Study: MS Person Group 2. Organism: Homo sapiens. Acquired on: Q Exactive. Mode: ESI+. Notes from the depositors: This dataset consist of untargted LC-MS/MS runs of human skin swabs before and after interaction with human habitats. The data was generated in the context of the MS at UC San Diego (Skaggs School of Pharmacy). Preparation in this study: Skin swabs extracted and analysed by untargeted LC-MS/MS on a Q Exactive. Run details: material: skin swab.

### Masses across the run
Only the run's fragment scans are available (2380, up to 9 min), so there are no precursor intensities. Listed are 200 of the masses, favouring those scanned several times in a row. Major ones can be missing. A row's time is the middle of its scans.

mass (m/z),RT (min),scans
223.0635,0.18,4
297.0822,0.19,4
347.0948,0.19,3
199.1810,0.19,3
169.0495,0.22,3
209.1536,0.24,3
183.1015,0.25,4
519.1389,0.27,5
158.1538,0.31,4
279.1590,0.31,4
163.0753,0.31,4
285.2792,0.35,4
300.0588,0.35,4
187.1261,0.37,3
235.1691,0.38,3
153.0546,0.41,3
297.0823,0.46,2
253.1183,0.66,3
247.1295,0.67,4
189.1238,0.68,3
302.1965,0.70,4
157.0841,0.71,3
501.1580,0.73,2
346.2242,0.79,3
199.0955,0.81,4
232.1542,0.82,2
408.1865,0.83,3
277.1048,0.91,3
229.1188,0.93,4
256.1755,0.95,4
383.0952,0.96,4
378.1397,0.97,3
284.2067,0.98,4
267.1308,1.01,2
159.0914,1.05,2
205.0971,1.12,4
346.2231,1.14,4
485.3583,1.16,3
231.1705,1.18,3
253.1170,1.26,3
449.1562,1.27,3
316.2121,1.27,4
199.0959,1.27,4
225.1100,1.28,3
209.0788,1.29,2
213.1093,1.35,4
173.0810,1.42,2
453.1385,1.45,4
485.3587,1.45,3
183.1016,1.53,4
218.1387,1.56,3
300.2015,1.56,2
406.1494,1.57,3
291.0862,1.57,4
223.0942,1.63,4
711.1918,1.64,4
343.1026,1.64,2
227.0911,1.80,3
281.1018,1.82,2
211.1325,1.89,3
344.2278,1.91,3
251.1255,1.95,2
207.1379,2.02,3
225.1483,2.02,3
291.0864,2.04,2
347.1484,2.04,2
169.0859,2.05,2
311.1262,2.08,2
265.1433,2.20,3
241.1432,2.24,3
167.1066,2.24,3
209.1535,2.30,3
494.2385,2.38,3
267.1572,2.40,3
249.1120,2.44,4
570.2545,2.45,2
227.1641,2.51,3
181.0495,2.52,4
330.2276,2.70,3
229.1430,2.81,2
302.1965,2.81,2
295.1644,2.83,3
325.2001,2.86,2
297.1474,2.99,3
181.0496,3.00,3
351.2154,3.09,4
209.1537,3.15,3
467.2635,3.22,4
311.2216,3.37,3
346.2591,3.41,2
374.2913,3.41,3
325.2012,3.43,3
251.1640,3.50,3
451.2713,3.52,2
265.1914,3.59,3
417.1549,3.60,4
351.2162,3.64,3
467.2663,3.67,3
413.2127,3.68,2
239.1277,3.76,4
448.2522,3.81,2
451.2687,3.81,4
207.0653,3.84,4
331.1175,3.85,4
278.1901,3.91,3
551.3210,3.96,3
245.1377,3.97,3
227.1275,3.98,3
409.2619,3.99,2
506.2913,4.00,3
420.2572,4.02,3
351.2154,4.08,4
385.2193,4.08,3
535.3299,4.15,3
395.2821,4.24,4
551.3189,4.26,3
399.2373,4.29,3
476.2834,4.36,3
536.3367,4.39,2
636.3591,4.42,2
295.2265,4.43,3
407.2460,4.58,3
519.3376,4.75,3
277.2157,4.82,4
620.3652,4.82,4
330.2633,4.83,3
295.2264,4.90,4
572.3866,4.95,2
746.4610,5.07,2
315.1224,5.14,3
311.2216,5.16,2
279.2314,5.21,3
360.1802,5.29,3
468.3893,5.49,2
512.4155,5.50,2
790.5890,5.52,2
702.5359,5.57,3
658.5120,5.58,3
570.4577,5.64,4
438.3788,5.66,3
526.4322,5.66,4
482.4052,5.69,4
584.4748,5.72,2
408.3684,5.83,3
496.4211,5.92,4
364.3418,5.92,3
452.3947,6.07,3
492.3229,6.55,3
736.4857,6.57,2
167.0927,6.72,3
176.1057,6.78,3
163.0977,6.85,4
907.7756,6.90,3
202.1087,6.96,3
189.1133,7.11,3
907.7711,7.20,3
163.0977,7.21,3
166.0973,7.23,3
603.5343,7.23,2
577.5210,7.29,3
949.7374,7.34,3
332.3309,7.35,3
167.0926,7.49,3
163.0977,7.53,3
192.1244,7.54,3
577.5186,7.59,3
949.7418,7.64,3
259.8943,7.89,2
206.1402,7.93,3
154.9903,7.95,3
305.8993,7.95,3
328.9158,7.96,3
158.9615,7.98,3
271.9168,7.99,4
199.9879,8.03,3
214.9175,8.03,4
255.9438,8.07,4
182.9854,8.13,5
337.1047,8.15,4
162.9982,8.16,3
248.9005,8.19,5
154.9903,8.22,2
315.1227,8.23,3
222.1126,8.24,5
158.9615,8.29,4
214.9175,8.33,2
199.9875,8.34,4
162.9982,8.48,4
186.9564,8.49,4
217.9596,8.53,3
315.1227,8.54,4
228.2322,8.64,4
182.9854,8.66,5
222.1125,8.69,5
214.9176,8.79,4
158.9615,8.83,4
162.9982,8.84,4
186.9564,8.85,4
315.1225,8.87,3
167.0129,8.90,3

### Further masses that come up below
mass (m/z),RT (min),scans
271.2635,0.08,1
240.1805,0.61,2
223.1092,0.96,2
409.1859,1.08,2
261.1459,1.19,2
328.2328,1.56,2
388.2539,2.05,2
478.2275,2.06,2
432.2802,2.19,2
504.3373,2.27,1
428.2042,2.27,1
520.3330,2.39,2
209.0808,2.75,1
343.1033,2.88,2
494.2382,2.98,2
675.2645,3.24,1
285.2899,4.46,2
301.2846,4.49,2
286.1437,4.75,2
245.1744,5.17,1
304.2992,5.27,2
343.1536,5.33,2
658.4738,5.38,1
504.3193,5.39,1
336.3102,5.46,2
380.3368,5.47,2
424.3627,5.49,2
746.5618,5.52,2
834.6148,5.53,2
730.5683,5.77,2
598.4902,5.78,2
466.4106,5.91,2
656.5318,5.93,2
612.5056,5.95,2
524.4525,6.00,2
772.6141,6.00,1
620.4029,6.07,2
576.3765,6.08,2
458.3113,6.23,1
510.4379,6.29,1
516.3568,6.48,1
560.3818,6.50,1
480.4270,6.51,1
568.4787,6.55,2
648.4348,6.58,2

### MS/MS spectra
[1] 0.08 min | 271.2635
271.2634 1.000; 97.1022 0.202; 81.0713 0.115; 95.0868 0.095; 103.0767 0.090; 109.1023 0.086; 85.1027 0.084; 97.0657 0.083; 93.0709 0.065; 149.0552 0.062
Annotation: [M+H]+ of C17H34O2; a weak lead is Methyl hexadecanoate, CCCCCCCCCCCCCCCC(=O)OC or something close to it.

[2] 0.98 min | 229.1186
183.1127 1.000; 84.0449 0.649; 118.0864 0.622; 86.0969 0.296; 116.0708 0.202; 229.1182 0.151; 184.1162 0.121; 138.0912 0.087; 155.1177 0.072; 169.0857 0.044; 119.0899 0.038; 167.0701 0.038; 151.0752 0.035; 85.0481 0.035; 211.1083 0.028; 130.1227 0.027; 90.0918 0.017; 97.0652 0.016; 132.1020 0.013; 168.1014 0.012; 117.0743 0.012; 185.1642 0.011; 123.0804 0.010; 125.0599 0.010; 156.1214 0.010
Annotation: [M+H]+ of C10H16N2O4. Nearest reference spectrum Pyroglutamylvaline, CC(C)C(NC(=O)C1CCC(=O)N1)C(=O)O; the fit is partial, so an isomer is as likely. (Organic acids and derivatives / Carboxylic acids and derivatives).
Peak formulas, by exact mass:
- m/z 229.1182 C10H17N2O4+ precursor
- m/z 211.1083 C10H15N2O3+ loss of H2O
- m/z 183.1127 C9H15N2O2+ loss of CH2O2
- m/z 155.1177 C8H15N2O+ loss of C2H2O3
- m/z 138.0912 C8H12NO+ loss of C2H5NO3
- m/z 118.0864 C5H12NO2+ loss of C5H5NO2
- m/z 116.0708 C5H10NO2+ loss of C5H7NO2
- m/z 86.0969 C5H12N+ loss of C5H5NO4
- m/z 84.0449 C4H6NO+ loss of C6H11NO3

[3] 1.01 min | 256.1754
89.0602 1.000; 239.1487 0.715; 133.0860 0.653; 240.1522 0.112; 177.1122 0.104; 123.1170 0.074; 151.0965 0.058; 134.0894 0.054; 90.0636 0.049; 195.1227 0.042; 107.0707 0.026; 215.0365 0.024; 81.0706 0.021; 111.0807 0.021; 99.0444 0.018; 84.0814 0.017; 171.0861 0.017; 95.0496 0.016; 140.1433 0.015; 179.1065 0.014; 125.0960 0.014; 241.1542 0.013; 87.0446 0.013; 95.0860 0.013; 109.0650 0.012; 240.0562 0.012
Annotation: [M+NH4]+ of C10H22O6, probably pentaethylene glycol, OCCOCCOCCOCCOCCO. Likely class: Organooxygen compounds.
Structure candidates for C10H22O6 [M+NH4]+, most likely first:
- pentaethylene glycol, OCCOCCOCCOCCOCCO 0.90
- not listed 0.10
Peak formulas, by exact mass:
- m/z 239.1487 C10H23O6+ loss of NH3
- m/z 195.1227 C8H19O5+ loss of C2H7NO
- m/z 177.1122 C8H17O4+
- m/z 151.0965 C6H15O4+ loss of C4H11NO2
- m/z 133.0860 C6H13O3+
- m/z 123.1170 C9H15+
- m/z 89.0602 C4H9O2+

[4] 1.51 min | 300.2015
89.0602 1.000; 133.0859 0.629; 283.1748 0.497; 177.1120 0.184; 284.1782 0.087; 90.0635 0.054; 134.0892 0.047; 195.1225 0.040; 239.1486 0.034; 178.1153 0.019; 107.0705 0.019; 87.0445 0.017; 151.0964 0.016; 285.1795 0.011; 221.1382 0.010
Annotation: [M+NH4]+ of C12H26O7: Hexaethylene glycol, OCCOCCOCCOCCOCCOCCO. Likely class: Organooxygen compounds.
Structure candidates for C12H26O7 [M+NH4]+, most likely first:
- Hexaethylene glycol, OCCOCCOCCOCCOCCOCCO 0.94
- not listed 0.06
Peak formulas, by exact mass:
- m/z 283.1748 C12H27O7+ loss of NH3
- m/z 133.0859 C6H13O3+
- m/z 89.0602 C4H9O2+

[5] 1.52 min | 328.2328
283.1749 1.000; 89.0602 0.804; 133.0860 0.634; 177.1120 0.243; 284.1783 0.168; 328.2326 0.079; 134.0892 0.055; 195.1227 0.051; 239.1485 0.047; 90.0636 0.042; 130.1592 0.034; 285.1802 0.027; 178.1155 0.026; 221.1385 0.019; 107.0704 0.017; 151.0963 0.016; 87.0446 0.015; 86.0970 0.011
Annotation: Tentatively CCOCCOCCOCCOCCOCCOCCO (C14H30O7, [M+NH4]+). Likely class: Organooxygen compounds.
Structure candidates for C14H30O7 [M+NH4]+, most likely first:
- CCOCCOCCOCCOCCOCCOCCO 0.62
- not listed 0.38
Peak formulas, by exact mass:
- m/z 328.2326 C14H34NO7+ precursor
- m/z 283.1749 C12H27O7+ loss of C2H7N
- m/z 239.1485 C10H23O6+ loss of C4H11NO
- m/z 195.1227 C8H19O5+ loss of C6H15NO2
- m/z 177.1120 C8H17O4+
- m/z 133.0860 C6H13O3+
- m/z 89.0602 C4H9O2+

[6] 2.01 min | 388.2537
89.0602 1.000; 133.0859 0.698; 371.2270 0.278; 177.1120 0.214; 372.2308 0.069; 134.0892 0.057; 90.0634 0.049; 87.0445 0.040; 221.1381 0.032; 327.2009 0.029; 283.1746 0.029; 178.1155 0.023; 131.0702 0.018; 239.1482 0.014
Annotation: [M+NH4]+ of C16H34O9: Octaethylene glycol, OCCOCCOCCOCCOCCOCCOCCOCCO. Likely class: Organooxygen compounds.
Structure candidates for C16H34O9 [M+NH4]+, most likely first:
- Octaethylene glycol, OCCOCCOCCOCCOCCOCCOCCOCCO 0.90
- not listed 0.10
Peak formulas, by exact mass:
- m/z 371.2270 C16H35O9+ loss of NH3
- m/z 177.1120 C8H17O4+
- m/z 133.0859 C6H13O3+
- m/z 89.0602 C4H9O2+

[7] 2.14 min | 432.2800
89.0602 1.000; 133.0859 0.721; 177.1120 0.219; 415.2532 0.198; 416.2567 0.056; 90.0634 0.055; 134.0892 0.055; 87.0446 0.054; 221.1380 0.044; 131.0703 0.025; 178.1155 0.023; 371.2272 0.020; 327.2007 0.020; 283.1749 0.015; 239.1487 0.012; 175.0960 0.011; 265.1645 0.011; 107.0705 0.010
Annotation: [M+NH4]+ of C18H38O10, probably Nonaethylene glycol, OCCOCCOCCOCCOCCOCCOCCOCCOCCO. Likely class: Organooxygen compounds.
Structure candidates for C18H38O10 [M+NH4]+, most likely first:
- Nonaethylene glycol, OCCOCCOCCOCCOCCOCCOCCOCCOCCO 0.88
- not listed 0.12
Peak formulas, by exact mass:
- m/z 415.2532 C18H39O10+ loss of NH3
- m/z 221.1380 C10H21O5+
- m/z 177.1120 C8H17O4+
- m/z 133.0859 C6H13O3+
- m/z 89.0602 C4H9O2+
- m/z 87.0446 C4H7O2+

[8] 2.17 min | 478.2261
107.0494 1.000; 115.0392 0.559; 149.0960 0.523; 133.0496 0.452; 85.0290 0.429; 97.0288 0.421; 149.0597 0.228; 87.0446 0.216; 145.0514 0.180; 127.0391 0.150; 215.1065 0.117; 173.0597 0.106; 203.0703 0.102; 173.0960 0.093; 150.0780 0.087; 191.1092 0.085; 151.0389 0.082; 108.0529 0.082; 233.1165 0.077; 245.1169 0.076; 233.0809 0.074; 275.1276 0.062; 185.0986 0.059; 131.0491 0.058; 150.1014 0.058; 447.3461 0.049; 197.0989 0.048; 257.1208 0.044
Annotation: [M+NH4]+ of C21H32O11; a weak lead is CC(CCc1ccc(O)cc1)OC1OC(COC2OCC(O)(CO)C2O)C(O)C(O)C1O or something close to it. Likely class: Fatty Acyls.
Peak formulas, by exact mass:
- m/z 245.1169 C15H17O3+
- m/z 233.1165 C14H17O3+
- m/z 233.0809 C13H13O4+
- m/z 215.1065 C14H15O2+
- m/z 203.0703 C12H11O3+
- m/z 173.0960 C12H13O+
- m/z 173.0597 C11H9O2+
- m/z 151.0389 C8H7O3+
- m/z 149.0960 C10H13O+
- m/z 149.0597 C9H9O2+
- m/z 133.0496 C5H9O4+
- m/z 131.0491 C9H7O+
- m/z 127.0391 C6H7O3+
- m/z 115.0392 C5H7O3+
- m/z 107.0494 C7H7O+
- m/z 97.0288 C5H5O2+
- m/z 87.0446 C4H7O2+
- m/z 85.0290 C4H5O2+

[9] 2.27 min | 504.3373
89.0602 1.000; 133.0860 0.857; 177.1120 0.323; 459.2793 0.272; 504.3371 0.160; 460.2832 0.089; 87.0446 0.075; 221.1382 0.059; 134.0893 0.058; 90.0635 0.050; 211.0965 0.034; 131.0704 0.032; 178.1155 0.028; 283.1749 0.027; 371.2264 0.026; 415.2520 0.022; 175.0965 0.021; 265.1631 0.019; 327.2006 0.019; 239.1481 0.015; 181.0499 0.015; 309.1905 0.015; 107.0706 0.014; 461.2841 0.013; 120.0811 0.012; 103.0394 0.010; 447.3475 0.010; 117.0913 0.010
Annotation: Tentatively CCOCCOCCOCCOCCOCCOCCOCCOCCOCCOCCO (C22H46O11, [M+NH4]+). Likely class: Organooxygen compounds.
Structure candidates for C22H46O11 [M+NH4]+, most likely first:
- CCOCCOCCOCCOCCOCCOCCOCCOCCOCCOCCO 0.64
- OCCOCCOCCOCCOCCCCOCCOCCOCCOCCOCCO 0.03
- not listed 0.33
Peak formulas, by exact mass:
- m/z 504.3371 C22H50NO11+ precursor
- m/z 459.2793 C20H43O11+ loss of C2H7N
- m/z 221.1382 C10H21O5+
- m/z 177.1120 C8H17O4+
- m/z 133.0860 C6H13O3+
- m/z 89.0602 C4H9O2+
- m/z 87.0446 C4H7O2+

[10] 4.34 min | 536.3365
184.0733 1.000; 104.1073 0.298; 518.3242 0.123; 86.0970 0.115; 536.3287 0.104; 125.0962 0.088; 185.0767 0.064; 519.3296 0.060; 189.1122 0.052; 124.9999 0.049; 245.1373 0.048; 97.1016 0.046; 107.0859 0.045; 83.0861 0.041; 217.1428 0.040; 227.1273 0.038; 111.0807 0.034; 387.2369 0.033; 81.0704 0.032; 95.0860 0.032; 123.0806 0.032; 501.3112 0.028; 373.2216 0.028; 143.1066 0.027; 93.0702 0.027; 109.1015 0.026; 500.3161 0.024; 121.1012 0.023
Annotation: A weak lead: LPC 18:2;O, C26H50NO8P, [M+H]+.
Peak formulas, by exact mass:
- m/z 518.3242 C26H49NO7P+ loss of H2O
- m/z 189.1122 C9H17O4+
- m/z 184.0733 C5H15NO4P+
- m/z 124.9999 C2H6O4P+
- m/z 107.0859 C8H11+
- m/z 104.1073 C5H14NO+
- m/z 97.1016 C7H13+
- m/z 86.0970 C5H12N+
- m/z 83.0861 C6H11+

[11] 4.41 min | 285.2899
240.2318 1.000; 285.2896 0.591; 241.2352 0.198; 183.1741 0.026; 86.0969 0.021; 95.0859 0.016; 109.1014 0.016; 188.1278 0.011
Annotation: [M+H]+ of C17H36N2O; probably N-[3-(Dimethylamino)propyl]dodecanamide, CCCCCCCCCCCC(=O)NCCCN(C)C or a near isomer. Likely class: Fatty Acyls.
Peak formulas, by exact mass:
- m/z 285.2896 C17H37N2O+ precursor
- m/z 240.2318 C15H30NO+ loss of C2H7N

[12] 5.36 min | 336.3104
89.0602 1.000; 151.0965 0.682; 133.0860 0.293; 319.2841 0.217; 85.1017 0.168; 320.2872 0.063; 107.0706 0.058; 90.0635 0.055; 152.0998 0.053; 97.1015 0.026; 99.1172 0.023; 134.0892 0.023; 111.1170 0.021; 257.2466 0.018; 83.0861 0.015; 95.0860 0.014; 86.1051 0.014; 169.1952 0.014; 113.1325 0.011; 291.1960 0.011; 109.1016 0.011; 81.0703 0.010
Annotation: [M+NH4]+ of C18H38O4; probably Triethylene Glycol Monododecyl Ether, CCCCCCCCCCCCOCCOCCOCCO or a near isomer. Likely class: Organooxygen compounds.
Peak formulas, by exact mass:
- m/z 319.2841 C18H39O4+ loss of NH3
- m/z 151.0965 C6H15O4+ loss of C12H27N
- m/z 107.0706 C4H11O3+
- m/z 85.1017 C6H13+

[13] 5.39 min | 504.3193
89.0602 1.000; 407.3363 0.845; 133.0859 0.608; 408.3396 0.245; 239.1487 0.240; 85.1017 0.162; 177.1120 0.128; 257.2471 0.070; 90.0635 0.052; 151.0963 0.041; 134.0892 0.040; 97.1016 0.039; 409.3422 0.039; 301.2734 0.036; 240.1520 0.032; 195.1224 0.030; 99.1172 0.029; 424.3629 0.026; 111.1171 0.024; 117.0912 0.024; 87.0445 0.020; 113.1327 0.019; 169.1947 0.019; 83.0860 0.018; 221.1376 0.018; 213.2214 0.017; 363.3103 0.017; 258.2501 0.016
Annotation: [M+NH4]+ of C22H46O9S; probably C12-alkyl-5-ethoxy-sulfate, CCCCCCCCCCCCOCCOCCOCCOCCOCCOS(=O)(=O)O or a near isomer. Likely class: Organic sulfuric acids and derivatives.
Peak formulas, by exact mass:
- m/z 407.3363 C22H47O6+ loss of H3NO3S
- m/z 257.2471 C16H33O2+
- m/z 239.1487 C10H23O6+
- m/z 177.1120 C8H17O4+
- m/z 151.0963 C6H15O4+
- m/z 133.0859 C6H13O3+
- m/z 89.0602 C4H9O2+
- m/z 85.1017 C6H13+

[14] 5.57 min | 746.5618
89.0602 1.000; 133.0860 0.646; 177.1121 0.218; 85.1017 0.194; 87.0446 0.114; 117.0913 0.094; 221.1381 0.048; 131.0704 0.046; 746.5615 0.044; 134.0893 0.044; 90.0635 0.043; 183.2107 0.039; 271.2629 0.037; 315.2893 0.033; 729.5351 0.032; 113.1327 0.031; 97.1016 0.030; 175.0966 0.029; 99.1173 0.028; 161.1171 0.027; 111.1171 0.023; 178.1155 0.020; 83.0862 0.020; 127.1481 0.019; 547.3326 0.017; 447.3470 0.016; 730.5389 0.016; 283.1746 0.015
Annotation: [M+NH4]+ of C37H76O13; a weak lead is CCCCCCCCCCCCCOCCOCCOCCOCCOCCOCCOCCOCCOCCOCCOCCOCCO or something close to it.
Structure candidates for C37H76O13 [M+NH4]+, most likely first:
- CCCCCCCCCCCCCOCCOCCOCCOCCOCCOCCOCCOCCOCCOCCOCCOCCO 0.37
- CC(C)CCCCCCCCCCOCCOCCOCCOCCOCCOCCOCCOCCOCCOCCOCCOCCO 0.04
- not listed 0.59
Peak formulas, by exact mass:
- m/z 746.5615 C37H80NO13+ precursor
- m/z 221.1381 C10H21O5+
- m/z 177.1121 C8H17O4+
- m/z 133.0860 C6H13O3+
- m/z 131.0704 C6H11O3+
- m/z 117.0913 C6H13O2+
- m/z 89.0602 C4H9O2+
- m/z 87.0446 C4H7O2+
- m/z 85.1017 C6H13+

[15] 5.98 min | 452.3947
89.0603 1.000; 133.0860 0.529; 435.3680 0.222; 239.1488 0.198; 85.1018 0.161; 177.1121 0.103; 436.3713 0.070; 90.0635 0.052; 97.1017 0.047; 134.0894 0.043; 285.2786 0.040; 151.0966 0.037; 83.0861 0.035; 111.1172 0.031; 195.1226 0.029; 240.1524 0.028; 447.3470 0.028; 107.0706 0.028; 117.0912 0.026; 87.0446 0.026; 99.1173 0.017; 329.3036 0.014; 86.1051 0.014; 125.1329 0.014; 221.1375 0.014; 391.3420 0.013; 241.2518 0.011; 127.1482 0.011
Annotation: [M+NH4]+ of C24H50O6; a weak lead is CCCCCCCCCCCCCCOCCOCCOCCOCCOCCO or something close to it. Likely class: Organooxygen compounds.
Peak formulas, by exact mass:
- m/z 435.3680 C24H51O6+ loss of NH3
- m/z 239.1488 C10H23O6+
- m/z 97.1017 C7H13+
- m/z 85.1018 C6H13+

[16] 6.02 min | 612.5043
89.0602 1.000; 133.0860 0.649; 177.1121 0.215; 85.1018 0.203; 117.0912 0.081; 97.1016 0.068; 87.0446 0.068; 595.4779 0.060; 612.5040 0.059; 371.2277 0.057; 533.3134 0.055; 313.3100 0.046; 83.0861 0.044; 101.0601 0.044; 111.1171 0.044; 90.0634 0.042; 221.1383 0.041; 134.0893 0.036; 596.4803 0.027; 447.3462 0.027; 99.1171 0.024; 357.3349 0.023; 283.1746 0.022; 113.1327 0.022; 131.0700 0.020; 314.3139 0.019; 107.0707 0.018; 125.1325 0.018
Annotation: [M+NH4]+ of C32H66O9; a weak lead is CCCCCCCCCCCCCCCCOCCOCCOCCOCCOCCOCCOCCOCCO or something close to it. Likely class: Organooxygen compounds.
Peak formulas, by exact mass:
- m/z 612.5040 C32H70NO9+ precursor
- m/z 595.4779 C32H67O9+ loss of NH3
- m/z 371.2277 C16H35O9+
- m/z 313.3100 C20H41O2+
- m/z 117.0912 C6H13O2+
- m/z 111.1171 C8H15+
- m/z 101.0601 C5H9O2+
- m/z 97.1016 C7H13+
- m/z 87.0446 C4H7O2+
- m/z 85.1018 C6H13+
- m/z 83.0861 C6H11+

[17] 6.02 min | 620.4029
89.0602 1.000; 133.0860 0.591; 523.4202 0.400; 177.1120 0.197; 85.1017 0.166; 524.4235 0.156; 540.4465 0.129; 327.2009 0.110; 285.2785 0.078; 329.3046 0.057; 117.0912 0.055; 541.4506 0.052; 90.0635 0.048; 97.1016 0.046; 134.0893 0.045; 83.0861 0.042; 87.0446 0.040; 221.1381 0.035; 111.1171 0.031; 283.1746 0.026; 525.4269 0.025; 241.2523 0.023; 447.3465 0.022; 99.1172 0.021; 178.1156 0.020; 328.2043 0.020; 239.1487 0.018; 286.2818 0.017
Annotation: [M+NH4]+ of C28H58O11S; probably CCCCCCCCCCCCCCOCCOCCOCCOCCOCCOCCOCCOS(=O)(=O)O or a near isomer. Likely class: Organic sulfuric acids and derivatives.
Peak formulas, by exact mass:
- m/z 523.4202 C28H59O8+ loss of H3NO3S
- m/z 329.3046 C20H41O3+
- m/z 327.2009 C14H31O8+
- m/z 285.2785 C18H37O2+
- m/z 177.1120 C8H17O4+
- m/z 133.0860 C6H13O3+
- m/z 117.0912 C6H13O2+
- m/z 97.1016 C7H13+
- m/z 89.0602 C4H9O2+
- m/z 87.0446 C4H7O2+
- m/z 85.1017 C6H13+
- m/z 83.0861 C6H11+

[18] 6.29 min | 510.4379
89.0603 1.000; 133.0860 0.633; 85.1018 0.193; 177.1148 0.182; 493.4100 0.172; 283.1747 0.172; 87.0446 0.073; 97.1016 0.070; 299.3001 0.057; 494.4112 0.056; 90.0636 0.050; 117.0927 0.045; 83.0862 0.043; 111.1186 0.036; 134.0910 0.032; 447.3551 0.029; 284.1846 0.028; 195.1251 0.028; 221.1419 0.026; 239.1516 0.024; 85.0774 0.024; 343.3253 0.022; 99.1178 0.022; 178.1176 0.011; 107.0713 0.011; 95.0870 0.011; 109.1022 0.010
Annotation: [M+NH4]+ of C27H56O7; a weak lead is CCCCCCCCCCCCCCCOCCOCCOCCOCCOCCOCCO or something close to it. Likely class: Organooxygen compounds.
Peak formulas, by exact mass:
- m/z 493.4100 C27H57O7+ loss of NH3
- m/z 283.1747 C12H27O7+
- m/z 97.1016 C7H13+
- m/z 87.0446 C4H7O2+
- m/z 85.1018 C6H13+
- m/z 83.0862 C6H11+

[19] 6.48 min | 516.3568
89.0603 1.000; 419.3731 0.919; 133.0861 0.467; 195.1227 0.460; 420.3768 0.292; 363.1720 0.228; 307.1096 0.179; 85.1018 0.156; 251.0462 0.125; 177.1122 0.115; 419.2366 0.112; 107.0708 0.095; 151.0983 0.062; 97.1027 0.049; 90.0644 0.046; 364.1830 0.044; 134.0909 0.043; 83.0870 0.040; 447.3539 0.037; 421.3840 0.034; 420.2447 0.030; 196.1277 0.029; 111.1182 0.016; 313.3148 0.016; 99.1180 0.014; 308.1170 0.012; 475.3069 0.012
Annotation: [M+NH4]+ of C24H50O8S; a weak lead is CCCCCCCCCCCCCCCCOCCOCCOCCOCCOS(=O)(=O)O or something close to it. Likely class: Organic sulfuric acids and derivatives.
Peak formulas, by exact mass:
- m/z 419.3731 C24H51O5+ loss of H3NO3S
- m/z 195.1227 C8H19O5+
- m/z 177.1122 C8H17O4+
- m/z 133.0861 C6H13O3+
- m/z 107.0708 C4H11O3+
- m/z 89.0603 C4H9O2+
- m/z 85.1018 C6H13+

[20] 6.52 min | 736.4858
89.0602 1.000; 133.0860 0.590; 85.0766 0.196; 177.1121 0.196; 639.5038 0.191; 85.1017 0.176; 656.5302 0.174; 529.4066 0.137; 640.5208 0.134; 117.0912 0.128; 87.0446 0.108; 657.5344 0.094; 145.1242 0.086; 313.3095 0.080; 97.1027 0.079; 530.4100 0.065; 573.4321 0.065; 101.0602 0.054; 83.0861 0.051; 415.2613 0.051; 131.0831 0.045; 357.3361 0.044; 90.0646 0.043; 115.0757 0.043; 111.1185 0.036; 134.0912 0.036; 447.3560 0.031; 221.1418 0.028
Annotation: [M+NH4]+ of C34H70O13S; a weak lead is CCCCCCCCCCCCCCCCOCCOCCOCCOCCOCCOCCOCCOCCOCCOS(=O)(=O)O or something close to it.
Peak formulas, by exact mass:
- m/z 639.5038 C34H71O10+ loss of H3NO3S
- m/z 357.3361 C22H45O3+
- m/z 313.3095 C20H41O2+
- m/z 177.1121 C8H17O4+
- m/z 133.0860 C6H13O3+
- m/z 117.0912 C6H13O2+
- m/z 115.0757 C6H11O2+
- m/z 101.0602 C5H9O2+
- m/z 89.0602 C4H9O2+
- m/z 87.0446 C4H7O2+
- m/z 85.1017 C6H13+
- m/z 83.0861 C6H11+

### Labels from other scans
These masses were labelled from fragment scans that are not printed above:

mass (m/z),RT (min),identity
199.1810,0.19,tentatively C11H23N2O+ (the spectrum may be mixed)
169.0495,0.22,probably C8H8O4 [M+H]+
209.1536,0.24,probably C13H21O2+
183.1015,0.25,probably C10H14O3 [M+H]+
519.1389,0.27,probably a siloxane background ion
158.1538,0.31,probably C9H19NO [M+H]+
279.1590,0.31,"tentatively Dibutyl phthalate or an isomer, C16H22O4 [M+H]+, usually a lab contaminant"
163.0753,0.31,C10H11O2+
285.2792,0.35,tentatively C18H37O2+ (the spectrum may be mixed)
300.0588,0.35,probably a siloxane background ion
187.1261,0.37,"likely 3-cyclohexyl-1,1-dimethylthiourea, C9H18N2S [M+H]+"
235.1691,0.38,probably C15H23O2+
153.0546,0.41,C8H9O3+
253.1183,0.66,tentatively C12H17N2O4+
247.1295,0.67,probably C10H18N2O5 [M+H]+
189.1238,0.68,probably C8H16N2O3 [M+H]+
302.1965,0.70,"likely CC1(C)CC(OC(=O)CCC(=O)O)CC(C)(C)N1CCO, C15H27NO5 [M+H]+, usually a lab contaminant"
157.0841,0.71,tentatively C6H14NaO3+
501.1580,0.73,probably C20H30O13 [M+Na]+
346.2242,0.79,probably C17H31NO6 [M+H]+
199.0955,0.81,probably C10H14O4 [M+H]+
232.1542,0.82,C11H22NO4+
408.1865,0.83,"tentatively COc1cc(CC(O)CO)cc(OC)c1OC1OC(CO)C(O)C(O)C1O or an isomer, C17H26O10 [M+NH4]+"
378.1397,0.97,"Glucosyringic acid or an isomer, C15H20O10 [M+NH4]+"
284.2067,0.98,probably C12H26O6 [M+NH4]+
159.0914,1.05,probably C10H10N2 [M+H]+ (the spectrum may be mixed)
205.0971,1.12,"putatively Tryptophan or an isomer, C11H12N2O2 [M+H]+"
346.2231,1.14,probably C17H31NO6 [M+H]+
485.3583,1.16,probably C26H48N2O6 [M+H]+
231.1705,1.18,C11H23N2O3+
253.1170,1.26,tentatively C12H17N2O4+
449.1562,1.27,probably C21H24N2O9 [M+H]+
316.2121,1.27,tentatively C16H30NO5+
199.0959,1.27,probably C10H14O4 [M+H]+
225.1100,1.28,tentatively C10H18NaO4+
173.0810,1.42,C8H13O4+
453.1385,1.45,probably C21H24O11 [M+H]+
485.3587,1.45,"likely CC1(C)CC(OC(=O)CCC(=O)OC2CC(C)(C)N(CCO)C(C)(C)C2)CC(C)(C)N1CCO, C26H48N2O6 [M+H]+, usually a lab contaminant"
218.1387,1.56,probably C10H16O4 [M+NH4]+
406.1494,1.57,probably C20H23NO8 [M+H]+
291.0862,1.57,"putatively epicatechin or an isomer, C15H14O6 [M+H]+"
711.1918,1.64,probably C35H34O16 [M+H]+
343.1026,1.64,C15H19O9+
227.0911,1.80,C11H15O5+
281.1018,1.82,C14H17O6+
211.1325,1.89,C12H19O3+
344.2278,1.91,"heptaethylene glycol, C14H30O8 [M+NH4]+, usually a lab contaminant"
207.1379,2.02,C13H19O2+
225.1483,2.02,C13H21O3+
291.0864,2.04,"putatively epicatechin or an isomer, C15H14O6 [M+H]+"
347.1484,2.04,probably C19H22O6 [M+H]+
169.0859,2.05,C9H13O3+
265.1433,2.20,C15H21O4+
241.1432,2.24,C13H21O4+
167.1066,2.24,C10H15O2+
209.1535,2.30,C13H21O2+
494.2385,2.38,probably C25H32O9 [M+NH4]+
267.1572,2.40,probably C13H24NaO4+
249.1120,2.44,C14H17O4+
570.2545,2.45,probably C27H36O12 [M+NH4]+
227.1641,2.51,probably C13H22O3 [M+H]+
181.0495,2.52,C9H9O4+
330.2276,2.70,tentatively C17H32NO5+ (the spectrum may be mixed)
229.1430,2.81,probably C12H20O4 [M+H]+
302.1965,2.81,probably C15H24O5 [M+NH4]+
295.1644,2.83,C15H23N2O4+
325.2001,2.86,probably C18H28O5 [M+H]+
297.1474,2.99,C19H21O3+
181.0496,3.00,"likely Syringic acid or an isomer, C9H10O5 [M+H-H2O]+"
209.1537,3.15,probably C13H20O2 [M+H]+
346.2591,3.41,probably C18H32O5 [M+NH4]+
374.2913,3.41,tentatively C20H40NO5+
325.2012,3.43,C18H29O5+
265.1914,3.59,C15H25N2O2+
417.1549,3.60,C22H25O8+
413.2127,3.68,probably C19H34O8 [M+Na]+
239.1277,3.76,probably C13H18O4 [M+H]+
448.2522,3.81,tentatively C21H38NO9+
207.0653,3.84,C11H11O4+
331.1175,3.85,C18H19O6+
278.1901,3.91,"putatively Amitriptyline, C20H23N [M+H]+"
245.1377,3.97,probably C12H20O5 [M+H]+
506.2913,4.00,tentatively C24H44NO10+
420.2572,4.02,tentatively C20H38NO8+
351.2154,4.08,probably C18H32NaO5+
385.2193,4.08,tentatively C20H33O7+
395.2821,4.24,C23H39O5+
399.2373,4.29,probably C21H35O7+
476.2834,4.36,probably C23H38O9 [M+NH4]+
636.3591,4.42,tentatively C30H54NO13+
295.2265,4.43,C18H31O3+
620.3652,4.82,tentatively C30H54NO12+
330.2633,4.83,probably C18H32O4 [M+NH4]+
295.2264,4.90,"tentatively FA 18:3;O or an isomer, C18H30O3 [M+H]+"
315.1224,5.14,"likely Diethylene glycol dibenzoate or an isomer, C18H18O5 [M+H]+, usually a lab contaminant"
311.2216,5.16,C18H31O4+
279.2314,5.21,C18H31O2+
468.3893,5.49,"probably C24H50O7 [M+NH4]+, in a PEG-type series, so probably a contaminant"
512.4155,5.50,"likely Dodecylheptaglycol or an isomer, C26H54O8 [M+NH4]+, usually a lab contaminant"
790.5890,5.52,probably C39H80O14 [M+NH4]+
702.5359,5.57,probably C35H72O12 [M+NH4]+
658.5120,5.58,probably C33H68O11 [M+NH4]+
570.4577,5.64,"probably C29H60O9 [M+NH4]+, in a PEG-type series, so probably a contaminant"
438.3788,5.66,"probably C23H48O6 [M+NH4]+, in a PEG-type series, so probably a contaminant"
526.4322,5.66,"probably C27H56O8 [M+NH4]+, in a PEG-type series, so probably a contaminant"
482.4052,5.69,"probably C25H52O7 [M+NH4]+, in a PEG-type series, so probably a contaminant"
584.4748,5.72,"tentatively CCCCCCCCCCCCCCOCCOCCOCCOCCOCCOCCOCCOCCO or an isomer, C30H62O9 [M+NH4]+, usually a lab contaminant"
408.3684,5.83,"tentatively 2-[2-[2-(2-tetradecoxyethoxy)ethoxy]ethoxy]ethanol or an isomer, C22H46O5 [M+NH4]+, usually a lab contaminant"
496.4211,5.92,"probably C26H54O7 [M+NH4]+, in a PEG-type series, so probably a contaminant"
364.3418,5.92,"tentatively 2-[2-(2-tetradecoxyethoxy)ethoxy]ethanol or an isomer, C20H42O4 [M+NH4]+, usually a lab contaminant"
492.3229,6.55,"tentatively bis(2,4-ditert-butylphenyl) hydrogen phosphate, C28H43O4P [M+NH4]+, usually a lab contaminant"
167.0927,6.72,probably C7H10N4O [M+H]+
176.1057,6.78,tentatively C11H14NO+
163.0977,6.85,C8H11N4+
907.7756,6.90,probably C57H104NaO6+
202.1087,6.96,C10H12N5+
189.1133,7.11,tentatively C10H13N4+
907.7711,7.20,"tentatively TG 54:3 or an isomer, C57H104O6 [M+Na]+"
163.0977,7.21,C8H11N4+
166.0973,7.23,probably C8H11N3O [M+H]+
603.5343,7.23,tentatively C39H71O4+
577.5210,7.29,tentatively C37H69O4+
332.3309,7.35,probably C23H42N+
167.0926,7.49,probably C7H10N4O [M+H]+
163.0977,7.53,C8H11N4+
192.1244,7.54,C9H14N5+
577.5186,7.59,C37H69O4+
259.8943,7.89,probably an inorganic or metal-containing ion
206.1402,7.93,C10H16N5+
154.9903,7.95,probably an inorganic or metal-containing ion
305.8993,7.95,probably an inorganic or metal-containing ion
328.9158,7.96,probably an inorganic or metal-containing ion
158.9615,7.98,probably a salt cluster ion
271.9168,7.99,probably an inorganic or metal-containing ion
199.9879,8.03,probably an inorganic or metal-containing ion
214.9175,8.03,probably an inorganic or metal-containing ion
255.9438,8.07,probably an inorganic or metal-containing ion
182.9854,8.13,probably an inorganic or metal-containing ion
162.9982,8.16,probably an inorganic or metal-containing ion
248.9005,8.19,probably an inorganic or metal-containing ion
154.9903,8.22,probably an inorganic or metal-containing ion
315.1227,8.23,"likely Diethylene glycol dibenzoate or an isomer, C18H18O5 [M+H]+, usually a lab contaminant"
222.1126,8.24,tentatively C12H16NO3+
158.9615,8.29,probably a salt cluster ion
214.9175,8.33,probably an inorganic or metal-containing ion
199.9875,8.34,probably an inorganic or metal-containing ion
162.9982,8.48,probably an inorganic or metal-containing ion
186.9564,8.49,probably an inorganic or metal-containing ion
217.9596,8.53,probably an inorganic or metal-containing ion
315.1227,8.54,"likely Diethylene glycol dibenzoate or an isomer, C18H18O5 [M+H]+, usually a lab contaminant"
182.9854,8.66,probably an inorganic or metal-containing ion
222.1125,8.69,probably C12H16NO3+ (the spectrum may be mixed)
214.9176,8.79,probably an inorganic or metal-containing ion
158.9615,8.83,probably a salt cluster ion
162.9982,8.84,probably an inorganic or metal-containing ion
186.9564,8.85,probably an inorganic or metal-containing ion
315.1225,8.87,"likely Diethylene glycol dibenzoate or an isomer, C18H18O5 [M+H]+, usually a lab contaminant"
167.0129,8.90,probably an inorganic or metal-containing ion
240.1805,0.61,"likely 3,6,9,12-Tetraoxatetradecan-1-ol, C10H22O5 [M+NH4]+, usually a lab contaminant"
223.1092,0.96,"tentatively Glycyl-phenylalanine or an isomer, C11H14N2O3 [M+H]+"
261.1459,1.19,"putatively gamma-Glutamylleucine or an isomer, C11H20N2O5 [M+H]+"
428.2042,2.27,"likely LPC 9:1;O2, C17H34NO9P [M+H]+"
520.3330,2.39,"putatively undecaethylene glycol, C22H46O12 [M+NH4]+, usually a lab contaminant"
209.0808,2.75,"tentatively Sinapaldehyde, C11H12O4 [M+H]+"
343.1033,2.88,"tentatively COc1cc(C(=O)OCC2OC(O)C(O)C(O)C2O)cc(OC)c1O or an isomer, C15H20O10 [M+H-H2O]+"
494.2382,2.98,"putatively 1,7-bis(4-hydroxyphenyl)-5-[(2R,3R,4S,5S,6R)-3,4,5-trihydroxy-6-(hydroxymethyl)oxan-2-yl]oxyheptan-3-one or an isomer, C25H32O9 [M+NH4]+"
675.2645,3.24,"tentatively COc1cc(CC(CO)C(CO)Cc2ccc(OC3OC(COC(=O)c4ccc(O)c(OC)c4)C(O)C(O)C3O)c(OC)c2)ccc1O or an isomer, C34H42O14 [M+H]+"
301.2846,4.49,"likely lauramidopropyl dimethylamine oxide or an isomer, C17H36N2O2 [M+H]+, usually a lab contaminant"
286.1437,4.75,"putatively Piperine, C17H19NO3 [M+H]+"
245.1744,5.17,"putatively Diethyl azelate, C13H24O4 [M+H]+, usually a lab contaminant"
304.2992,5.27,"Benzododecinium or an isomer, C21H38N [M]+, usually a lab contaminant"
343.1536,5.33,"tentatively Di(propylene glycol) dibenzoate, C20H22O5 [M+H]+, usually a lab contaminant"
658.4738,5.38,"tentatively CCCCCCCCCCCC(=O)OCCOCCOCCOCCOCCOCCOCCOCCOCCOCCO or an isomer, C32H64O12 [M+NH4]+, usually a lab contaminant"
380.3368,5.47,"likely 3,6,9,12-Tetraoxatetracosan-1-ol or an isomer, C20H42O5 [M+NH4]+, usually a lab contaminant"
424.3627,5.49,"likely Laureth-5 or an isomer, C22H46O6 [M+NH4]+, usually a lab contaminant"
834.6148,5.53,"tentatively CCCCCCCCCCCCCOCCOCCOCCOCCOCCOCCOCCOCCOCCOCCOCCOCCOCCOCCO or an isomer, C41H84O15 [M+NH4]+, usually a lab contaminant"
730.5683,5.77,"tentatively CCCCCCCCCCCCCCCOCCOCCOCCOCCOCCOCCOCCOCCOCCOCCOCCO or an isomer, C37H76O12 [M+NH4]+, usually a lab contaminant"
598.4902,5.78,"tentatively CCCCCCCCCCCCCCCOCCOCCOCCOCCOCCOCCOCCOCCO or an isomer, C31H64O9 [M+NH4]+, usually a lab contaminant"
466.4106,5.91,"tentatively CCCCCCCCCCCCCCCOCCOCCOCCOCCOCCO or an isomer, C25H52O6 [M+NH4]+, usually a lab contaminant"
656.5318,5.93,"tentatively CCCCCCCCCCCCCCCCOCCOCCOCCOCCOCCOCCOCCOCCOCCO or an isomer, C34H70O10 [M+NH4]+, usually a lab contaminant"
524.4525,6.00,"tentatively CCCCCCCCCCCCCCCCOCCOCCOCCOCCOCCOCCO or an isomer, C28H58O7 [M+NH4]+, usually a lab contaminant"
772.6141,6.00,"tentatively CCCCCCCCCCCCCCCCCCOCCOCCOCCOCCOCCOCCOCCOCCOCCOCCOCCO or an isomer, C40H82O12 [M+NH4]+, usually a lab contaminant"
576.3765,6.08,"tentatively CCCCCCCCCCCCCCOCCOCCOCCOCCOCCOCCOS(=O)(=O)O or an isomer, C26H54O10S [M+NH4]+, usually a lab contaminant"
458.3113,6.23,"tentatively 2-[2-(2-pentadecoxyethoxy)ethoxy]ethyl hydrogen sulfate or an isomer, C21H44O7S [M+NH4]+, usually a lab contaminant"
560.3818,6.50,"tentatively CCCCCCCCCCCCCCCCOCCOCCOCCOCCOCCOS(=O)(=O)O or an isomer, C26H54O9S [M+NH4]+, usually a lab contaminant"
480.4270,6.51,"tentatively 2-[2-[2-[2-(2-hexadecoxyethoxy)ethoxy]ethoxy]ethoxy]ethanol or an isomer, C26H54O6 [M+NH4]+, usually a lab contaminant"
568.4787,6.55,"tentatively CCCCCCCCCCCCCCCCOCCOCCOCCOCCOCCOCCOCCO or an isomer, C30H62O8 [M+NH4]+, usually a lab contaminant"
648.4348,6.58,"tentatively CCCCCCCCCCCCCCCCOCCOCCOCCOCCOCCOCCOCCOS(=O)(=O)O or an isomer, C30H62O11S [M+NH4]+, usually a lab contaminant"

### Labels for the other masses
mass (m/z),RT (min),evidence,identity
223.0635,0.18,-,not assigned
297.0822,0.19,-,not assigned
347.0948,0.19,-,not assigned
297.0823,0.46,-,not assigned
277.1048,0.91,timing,"probably [M+K]+ of the molecule that gives 256.1755 (likely pentaethylene glycol), usually a lab contaminant"
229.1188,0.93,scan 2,"tentatively Pyroglutamylvaline or an isomer, C10H16N2O4 [M+H]+"
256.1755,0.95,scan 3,"likely pentaethylene glycol, C10H22O6 [M+NH4]+, usually a lab contaminant"
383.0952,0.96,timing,probably [M+Na]+ of the molecule that gives 378.1397 (Glucosyringic acid or an isomer)
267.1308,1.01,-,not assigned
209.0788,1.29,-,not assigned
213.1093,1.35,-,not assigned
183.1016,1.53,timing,probably [M+H-H2O]+ of the molecule that gives 218.1387 (C10H16O4)
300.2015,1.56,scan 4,"Hexaethylene glycol, C12H26O7 [M+NH4]+, usually a lab contaminant"
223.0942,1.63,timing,probably [M+Na]+ of the molecule that gives 218.1387 (C10H16O4)
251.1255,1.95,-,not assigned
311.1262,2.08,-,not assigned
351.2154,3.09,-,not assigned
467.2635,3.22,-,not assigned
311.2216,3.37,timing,probably [M+H-H2O]+ of the molecule that gives 346.2591 (C18H32O5)
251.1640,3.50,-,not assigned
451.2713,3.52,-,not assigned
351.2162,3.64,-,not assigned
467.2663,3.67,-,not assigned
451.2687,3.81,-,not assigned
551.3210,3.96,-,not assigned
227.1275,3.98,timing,probably [M+H-H2O]+ of the molecule that gives 245.1377 (C12H20O5)
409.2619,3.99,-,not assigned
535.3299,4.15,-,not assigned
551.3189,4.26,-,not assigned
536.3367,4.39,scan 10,"tentatively LPC 18:2;O, C26H50NO8P [M+H]+"
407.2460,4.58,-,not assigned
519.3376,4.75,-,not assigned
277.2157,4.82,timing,probably [M+H-H2O]+ of the molecule that gives 295.2264 (tentatively FA 18:3;O or an isomer)
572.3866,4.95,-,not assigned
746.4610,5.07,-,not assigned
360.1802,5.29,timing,"probably [M+NH4]+ of the molecule that gives 343.1536 (tentatively Di(propylene glycol) dibenzoate), usually a lab contaminant"
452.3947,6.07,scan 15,"tentatively CCCCCCCCCCCCCCOCCOCCOCCOCCOCCO or an isomer, C24H50O6 [M+NH4]+, usually a lab contaminant"
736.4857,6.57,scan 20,"tentatively CCCCCCCCCCCCCCCCOCCOCCOCCOCCOCCOCCOCCOCCOCCOS(=O)(=O)O or an isomer, C34H70O13S [M+NH4]+, usually a lab contaminant"
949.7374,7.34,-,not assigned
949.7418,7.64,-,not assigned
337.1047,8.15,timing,"probably [M+Na]+ of the molecule that gives 315.1227 (likely Diethylene glycol dibenzoate or an isomer), usually a lab contaminant"
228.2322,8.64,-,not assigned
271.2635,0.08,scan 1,"tentatively Methyl hexadecanoate or an isomer, C17H34O2 [M+H]+"
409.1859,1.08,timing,probably [2M+H]+ of the molecule that gives 205.0971 (putatively Tryptophan or an isomer)
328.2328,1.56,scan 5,"tentatively CCOCCOCCOCCOCCOCCOCCO, C14H30O7 [M+NH4]+, usually a lab contaminant"
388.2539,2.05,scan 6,"Octaethylene glycol, C16H34O9 [M+NH4]+, usually a lab contaminant"
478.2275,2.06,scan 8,"tentatively CC(CCc1ccc(O)cc1)OC1OC(COC2OCC(O)(CO)C2O)C(O)C(O)C1O or an isomer, C21H32O11 [M+NH4]+"
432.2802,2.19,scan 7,"likely Nonaethylene glycol, C18H38O10 [M+NH4]+, usually a lab contaminant"
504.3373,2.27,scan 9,"tentatively CCOCCOCCOCCOCCOCCOCCOCCOCCOCCOCCO, C22H46O11 [M+NH4]+, usually a lab contaminant"
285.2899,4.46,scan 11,"likely N-[3-(Dimethylamino)propyl]dodecanamide or an isomer, C17H36N2O [M+H]+, usually a lab contaminant"
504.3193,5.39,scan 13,"likely C12-alkyl-5-ethoxy-sulfate or an isomer, C22H46O9S [M+NH4]+, usually a lab contaminant"
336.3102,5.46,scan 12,"likely Triethylene Glycol Monododecyl Ether or an isomer, C18H38O4 [M+NH4]+, usually a lab contaminant"
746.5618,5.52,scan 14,"tentatively CCCCCCCCCCCCCOCCOCCOCCOCCOCCOCCOCCOCCOCCOCCOCCOCCO or an isomer, C37H76O13 [M+NH4]+, usually a lab contaminant"
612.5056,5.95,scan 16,"tentatively CCCCCCCCCCCCCCCCOCCOCCOCCOCCOCCOCCOCCOCCO or an isomer, C32H66O9 [M+NH4]+, usually a lab contaminant"
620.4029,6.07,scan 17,"likely CCCCCCCCCCCCCCOCCOCCOCCOCCOCCOCCOCCOS(=O)(=O)O or an isomer, C28H58O11S [M+NH4]+, usually a lab contaminant"
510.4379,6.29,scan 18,"tentatively CCCCCCCCCCCCCCCOCCOCCOCCOCCOCCOCCO or an isomer, C27H56O7 [M+NH4]+, usually a lab contaminant"
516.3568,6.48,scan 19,"tentatively CCCCCCCCCCCCCCCCOCCOCCOCCOCCOS(=O)(=O)O or an isomer, C24H50O8S [M+NH4]+, usually a lab contaminant"

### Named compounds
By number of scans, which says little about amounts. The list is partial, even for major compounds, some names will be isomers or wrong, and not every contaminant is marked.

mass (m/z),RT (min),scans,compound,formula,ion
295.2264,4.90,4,tentatively FA 18:3;O or an isomer,C18H30O3,[M+H]+
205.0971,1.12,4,putatively Tryptophan or an isomer,C11H12N2O2,[M+H]+
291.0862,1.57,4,putatively epicatechin or an isomer,C15H14O6,[M+H]+
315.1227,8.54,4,"likely Diethylene glycol dibenzoate or an isomer, usually a lab contaminant",C18H18O5,[M+H]+
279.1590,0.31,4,"tentatively Dibutyl phthalate or an isomer, usually a lab contaminant",C16H22O4,[M+H]+
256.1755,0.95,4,"likely pentaethylene glycol, usually a lab contaminant",C10H22O6,[M+NH4]+
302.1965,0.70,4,"likely CC1(C)CC(OC(=O)CCC(=O)O)CC(C)(C)N1CCO, usually a lab contaminant",C15H27NO5,[M+H]+
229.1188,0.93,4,tentatively Pyroglutamylvaline or an isomer,C10H16N2O4,[M+H]+
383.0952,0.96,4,Glucosyringic acid or an isomer,C15H20O10,probably [M+Na]+
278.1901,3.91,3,putatively Amitriptyline,C20H23N,[M+H]+
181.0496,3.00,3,likely Syringic acid or an isomer,C9H10O5,[M+H-H2O]+
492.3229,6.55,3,"tentatively bis(2,4-ditert-butylphenyl) hydrogen phosphate, usually a lab contaminant",C28H43O4P,[M+NH4]+
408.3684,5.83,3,"tentatively 2-[2-[2-(2-tetradecoxyethoxy)ethoxy]ethoxy]ethanol or an isomer, usually a lab contaminant",C22H46O5,[M+NH4]+
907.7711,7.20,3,tentatively TG 54:3 or an isomer,C57H104O6,[M+Na]+
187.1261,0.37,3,"likely 3-cyclohexyl-1,1-dimethylthiourea",C9H18N2S,[M+H]+
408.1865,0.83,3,tentatively COc1cc(CC(O)CO)cc(OC)c1OC1OC(CO)C(O)C(O)C1O or an isomer,C17H26O10,[M+NH4]+
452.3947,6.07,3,"tentatively CCCCCCCCCCCCCCOCCOCCOCCOCCOCCO or an isomer, usually a lab contaminant",C24H50O6,[M+NH4]+
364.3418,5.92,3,"tentatively 2-[2-(2-tetradecoxyethoxy)ethoxy]ethanol or an isomer, usually a lab contaminant",C20H42O4,[M+NH4]+
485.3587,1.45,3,"likely CC1(C)CC(OC(=O)CCC(=O)OC2CC(C)(C)N(CCO)C(C)(C)C2)CC(C)(C)N1CCO, usually a lab contaminant",C26H48N2O6,[M+H]+
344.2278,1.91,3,"heptaethylene glycol, usually a lab contaminant",C14H30O8,[M+NH4]+
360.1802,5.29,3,"tentatively Di(propylene glycol) dibenzoate, usually a lab contaminant",C20H22O5,probably [M+NH4]+
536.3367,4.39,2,tentatively LPC 18:2;O,C26H50NO8P,[M+H]+
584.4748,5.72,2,"tentatively CCCCCCCCCCCCCCOCCOCCOCCOCCOCCOCCOCCOCCO or an isomer, usually a lab contaminant",C30H62O9,[M+NH4]+
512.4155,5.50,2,"likely Dodecylheptaglycol or an isomer, usually a lab contaminant",C26H54O8,[M+NH4]+
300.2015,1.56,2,"Hexaethylene glycol, usually a lab contaminant",C12H26O7,[M+NH4]+
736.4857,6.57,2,"tentatively CCCCCCCCCCCCCCCCOCCOCCOCCOCCOCCOCCOCCOCCOCCOS(=O)(=O)O or an isomer, usually a lab contaminant",C34H70O13S,[M+NH4]+
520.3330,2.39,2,"putatively undecaethylene glycol, usually a lab contaminant",C22H46O12,[M+NH4]+
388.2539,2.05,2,"Octaethylene glycol, usually a lab contaminant",C16H34O9,[M+NH4]+
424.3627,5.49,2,"likely Laureth-5 or an isomer, usually a lab contaminant",C22H46O6,[M+NH4]+
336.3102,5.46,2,"likely Triethylene Glycol Monododecyl Ether or an isomer, usually a lab contaminant",C18H38O4,[M+NH4]+
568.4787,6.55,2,"tentatively CCCCCCCCCCCCCCCCOCCOCCOCCOCCOCCOCCOCCO or an isomer, usually a lab contaminant",C30H62O8,[M+NH4]+
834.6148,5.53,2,"tentatively CCCCCCCCCCCCCOCCOCCOCCOCCOCCOCCOCCOCCOCCOCCOCCOCCOCCOCCO or an isomer, usually a lab contaminant",C41H84O15,[M+NH4]+
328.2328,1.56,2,"tentatively CCOCCOCCOCCOCCOCCOCCO, usually a lab contaminant",C14H30O7,[M+NH4]+
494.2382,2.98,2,"putatively 1,7-bis(4-hydroxyphenyl)-5-[(2R,3R,4S,5S,6R)-3,4,5-trihydroxy-6-(hydroxymethyl)oxan-2-yl]oxyheptan-3-one or an isomer",C25H32O9,[M+NH4]+
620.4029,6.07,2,"likely CCCCCCCCCCCCCCOCCOCCOCCOCCOCCOCCOCCOS(=O)(=O)O or an isomer, usually a lab contaminant",C28H58O11S,[M+NH4]+
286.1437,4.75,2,putatively Piperine,C17H19NO3,[M+H]+
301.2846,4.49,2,"likely lauramidopropyl dimethylamine oxide or an isomer, usually a lab contaminant",C17H36N2O2,[M+H]+
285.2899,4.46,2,"likely N-[3-(Dimethylamino)propyl]dodecanamide or an isomer, usually a lab contaminant",C17H36N2O,[M+H]+
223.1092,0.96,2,tentatively Glycyl-phenylalanine or an isomer,C11H14N2O3,[M+H]+
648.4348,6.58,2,"tentatively CCCCCCCCCCCCCCCCOCCOCCOCCOCCOCCOCCOCCOS(=O)(=O)O or an isomer, usually a lab contaminant",C30H62O11S,[M+NH4]+
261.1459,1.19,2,putatively gamma-Glutamylleucine or an isomer,C11H20N2O5,[M+H]+
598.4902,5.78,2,"tentatively CCCCCCCCCCCCCCCOCCOCCOCCOCCOCCOCCOCCOCCO or an isomer, usually a lab contaminant",C31H64O9,[M+NH4]+
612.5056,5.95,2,"tentatively CCCCCCCCCCCCCCCCOCCOCCOCCOCCOCCOCCOCCOCCO or an isomer, usually a lab contaminant",C32H66O9,[M+NH4]+
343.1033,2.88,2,tentatively COc1cc(C(=O)OCC2OC(O)C(O)C(O)C2O)cc(OC)c1O or an isomer,C15H20O10,[M+H-H2O]+
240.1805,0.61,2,"likely 3,6,9,12-Tetraoxatetradecan-1-ol, usually a lab contaminant",C10H22O5,[M+NH4]+
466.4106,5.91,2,"tentatively CCCCCCCCCCCCCCCOCCOCCOCCOCCOCCO or an isomer, usually a lab contaminant",C25H52O6,[M+NH4]+
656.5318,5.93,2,"tentatively CCCCCCCCCCCCCCCCOCCOCCOCCOCCOCCOCCOCCOCCOCCO or an isomer, usually a lab contaminant",C34H70O10,[M+NH4]+
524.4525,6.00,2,"tentatively CCCCCCCCCCCCCCCCOCCOCCOCCOCCOCCOCCO or an isomer, usually a lab contaminant",C28H58O7,[M+NH4]+
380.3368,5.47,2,"likely 3,6,9,12-Tetraoxatetracosan-1-ol or an isomer, usually a lab contaminant",C20H42O5,[M+NH4]+
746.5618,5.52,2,"tentatively CCCCCCCCCCCCCOCCOCCOCCOCCOCCOCCOCCOCCOCCOCCOCCOCCO or an isomer, usually a lab contaminant",C37H76O13,[M+NH4]+
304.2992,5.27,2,"Benzododecinium or an isomer, usually a lab contaminant",C21H38N,[M]+
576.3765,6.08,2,"tentatively CCCCCCCCCCCCCCOCCOCCOCCOCCOCCOCCOS(=O)(=O)O or an isomer, usually a lab contaminant",C26H54O10S,[M+NH4]+
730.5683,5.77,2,"tentatively CCCCCCCCCCCCCCCOCCOCCOCCOCCOCCOCCOCCOCCOCCOCCOCCO or an isomer, usually a lab contaminant",C37H76O12,[M+NH4]+
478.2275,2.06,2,tentatively CC(CCc1ccc(O)cc1)OC1OC(COC2OCC(O)(CO)C2O)C(O)C(O)C1O or an isomer,C21H32O11,[M+NH4]+
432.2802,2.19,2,"likely Nonaethylene glycol, usually a lab contaminant",C18H38O10,[M+NH4]+
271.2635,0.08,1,tentatively Methyl hexadecanoate or an isomer,C17H34O2,[M+H]+
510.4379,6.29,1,"tentatively CCCCCCCCCCCCCCCOCCOCCOCCOCCOCCOCCO or an isomer, usually a lab contaminant",C27H56O7,[M+NH4]+
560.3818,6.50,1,"tentatively CCCCCCCCCCCCCCCCOCCOCCOCCOCCOCCOS(=O)(=O)O or an isomer, usually a lab contaminant",C26H54O9S,[M+NH4]+
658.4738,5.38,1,"tentatively CCCCCCCCCCCC(=O)OCCOCCOCCOCCOCCOCCOCCOCCOCCOCCO or an isomer, usually a lab contaminant",C32H64O12,[M+NH4]+
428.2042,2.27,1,likely LPC 9:1;O2,C17H34NO9P,[M+H]+
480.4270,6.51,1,"tentatively 2-[2-[2-[2-(2-hexadecoxyethoxy)ethoxy]ethoxy]ethoxy]ethanol or an isomer, usually a lab contaminant",C26H54O6,[M+NH4]+
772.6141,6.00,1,"tentatively CCCCCCCCCCCCCCCCCCOCCOCCOCCOCCOCCOCCOCCOCCOCCOCCOCCO or an isomer, usually a lab contaminant",C40H82O12,[M+NH4]+
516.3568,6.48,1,"tentatively CCCCCCCCCCCCCCCCOCCOCCOCCOCCOS(=O)(=O)O or an isomer, usually a lab contaminant",C24H50O8S,[M+NH4]+
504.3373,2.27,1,"tentatively CCOCCOCCOCCOCCOCCOCCOCCOCCOCCOCCO, usually a lab contaminant",C22H46O11,[M+NH4]+
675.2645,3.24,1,tentatively COc1cc(CC(CO)C(CO)Cc2ccc(OC3OC(COC(=O)c4ccc(O)c(OC)c4)C(O)C(O)C3O)c(OC)c2)ccc1O or an isomer,C34H42O14,[M+H]+
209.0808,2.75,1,tentatively Sinapaldehyde,C11H12O4,[M+H]+
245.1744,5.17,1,"putatively Diethyl azelate, usually a lab contaminant",C13H24O4,[M+H]+
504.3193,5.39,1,"likely C12-alkyl-5-ethoxy-sulfate or an isomer, usually a lab contaminant",C22H46O9S,[M+NH4]+
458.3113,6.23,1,"tentatively 2-[2-(2-pentadecoxyethoxy)ethoxy]ethyl hydrogen sulfate or an isomer, usually a lab contaminant",C21H44O7S,[M+NH4]+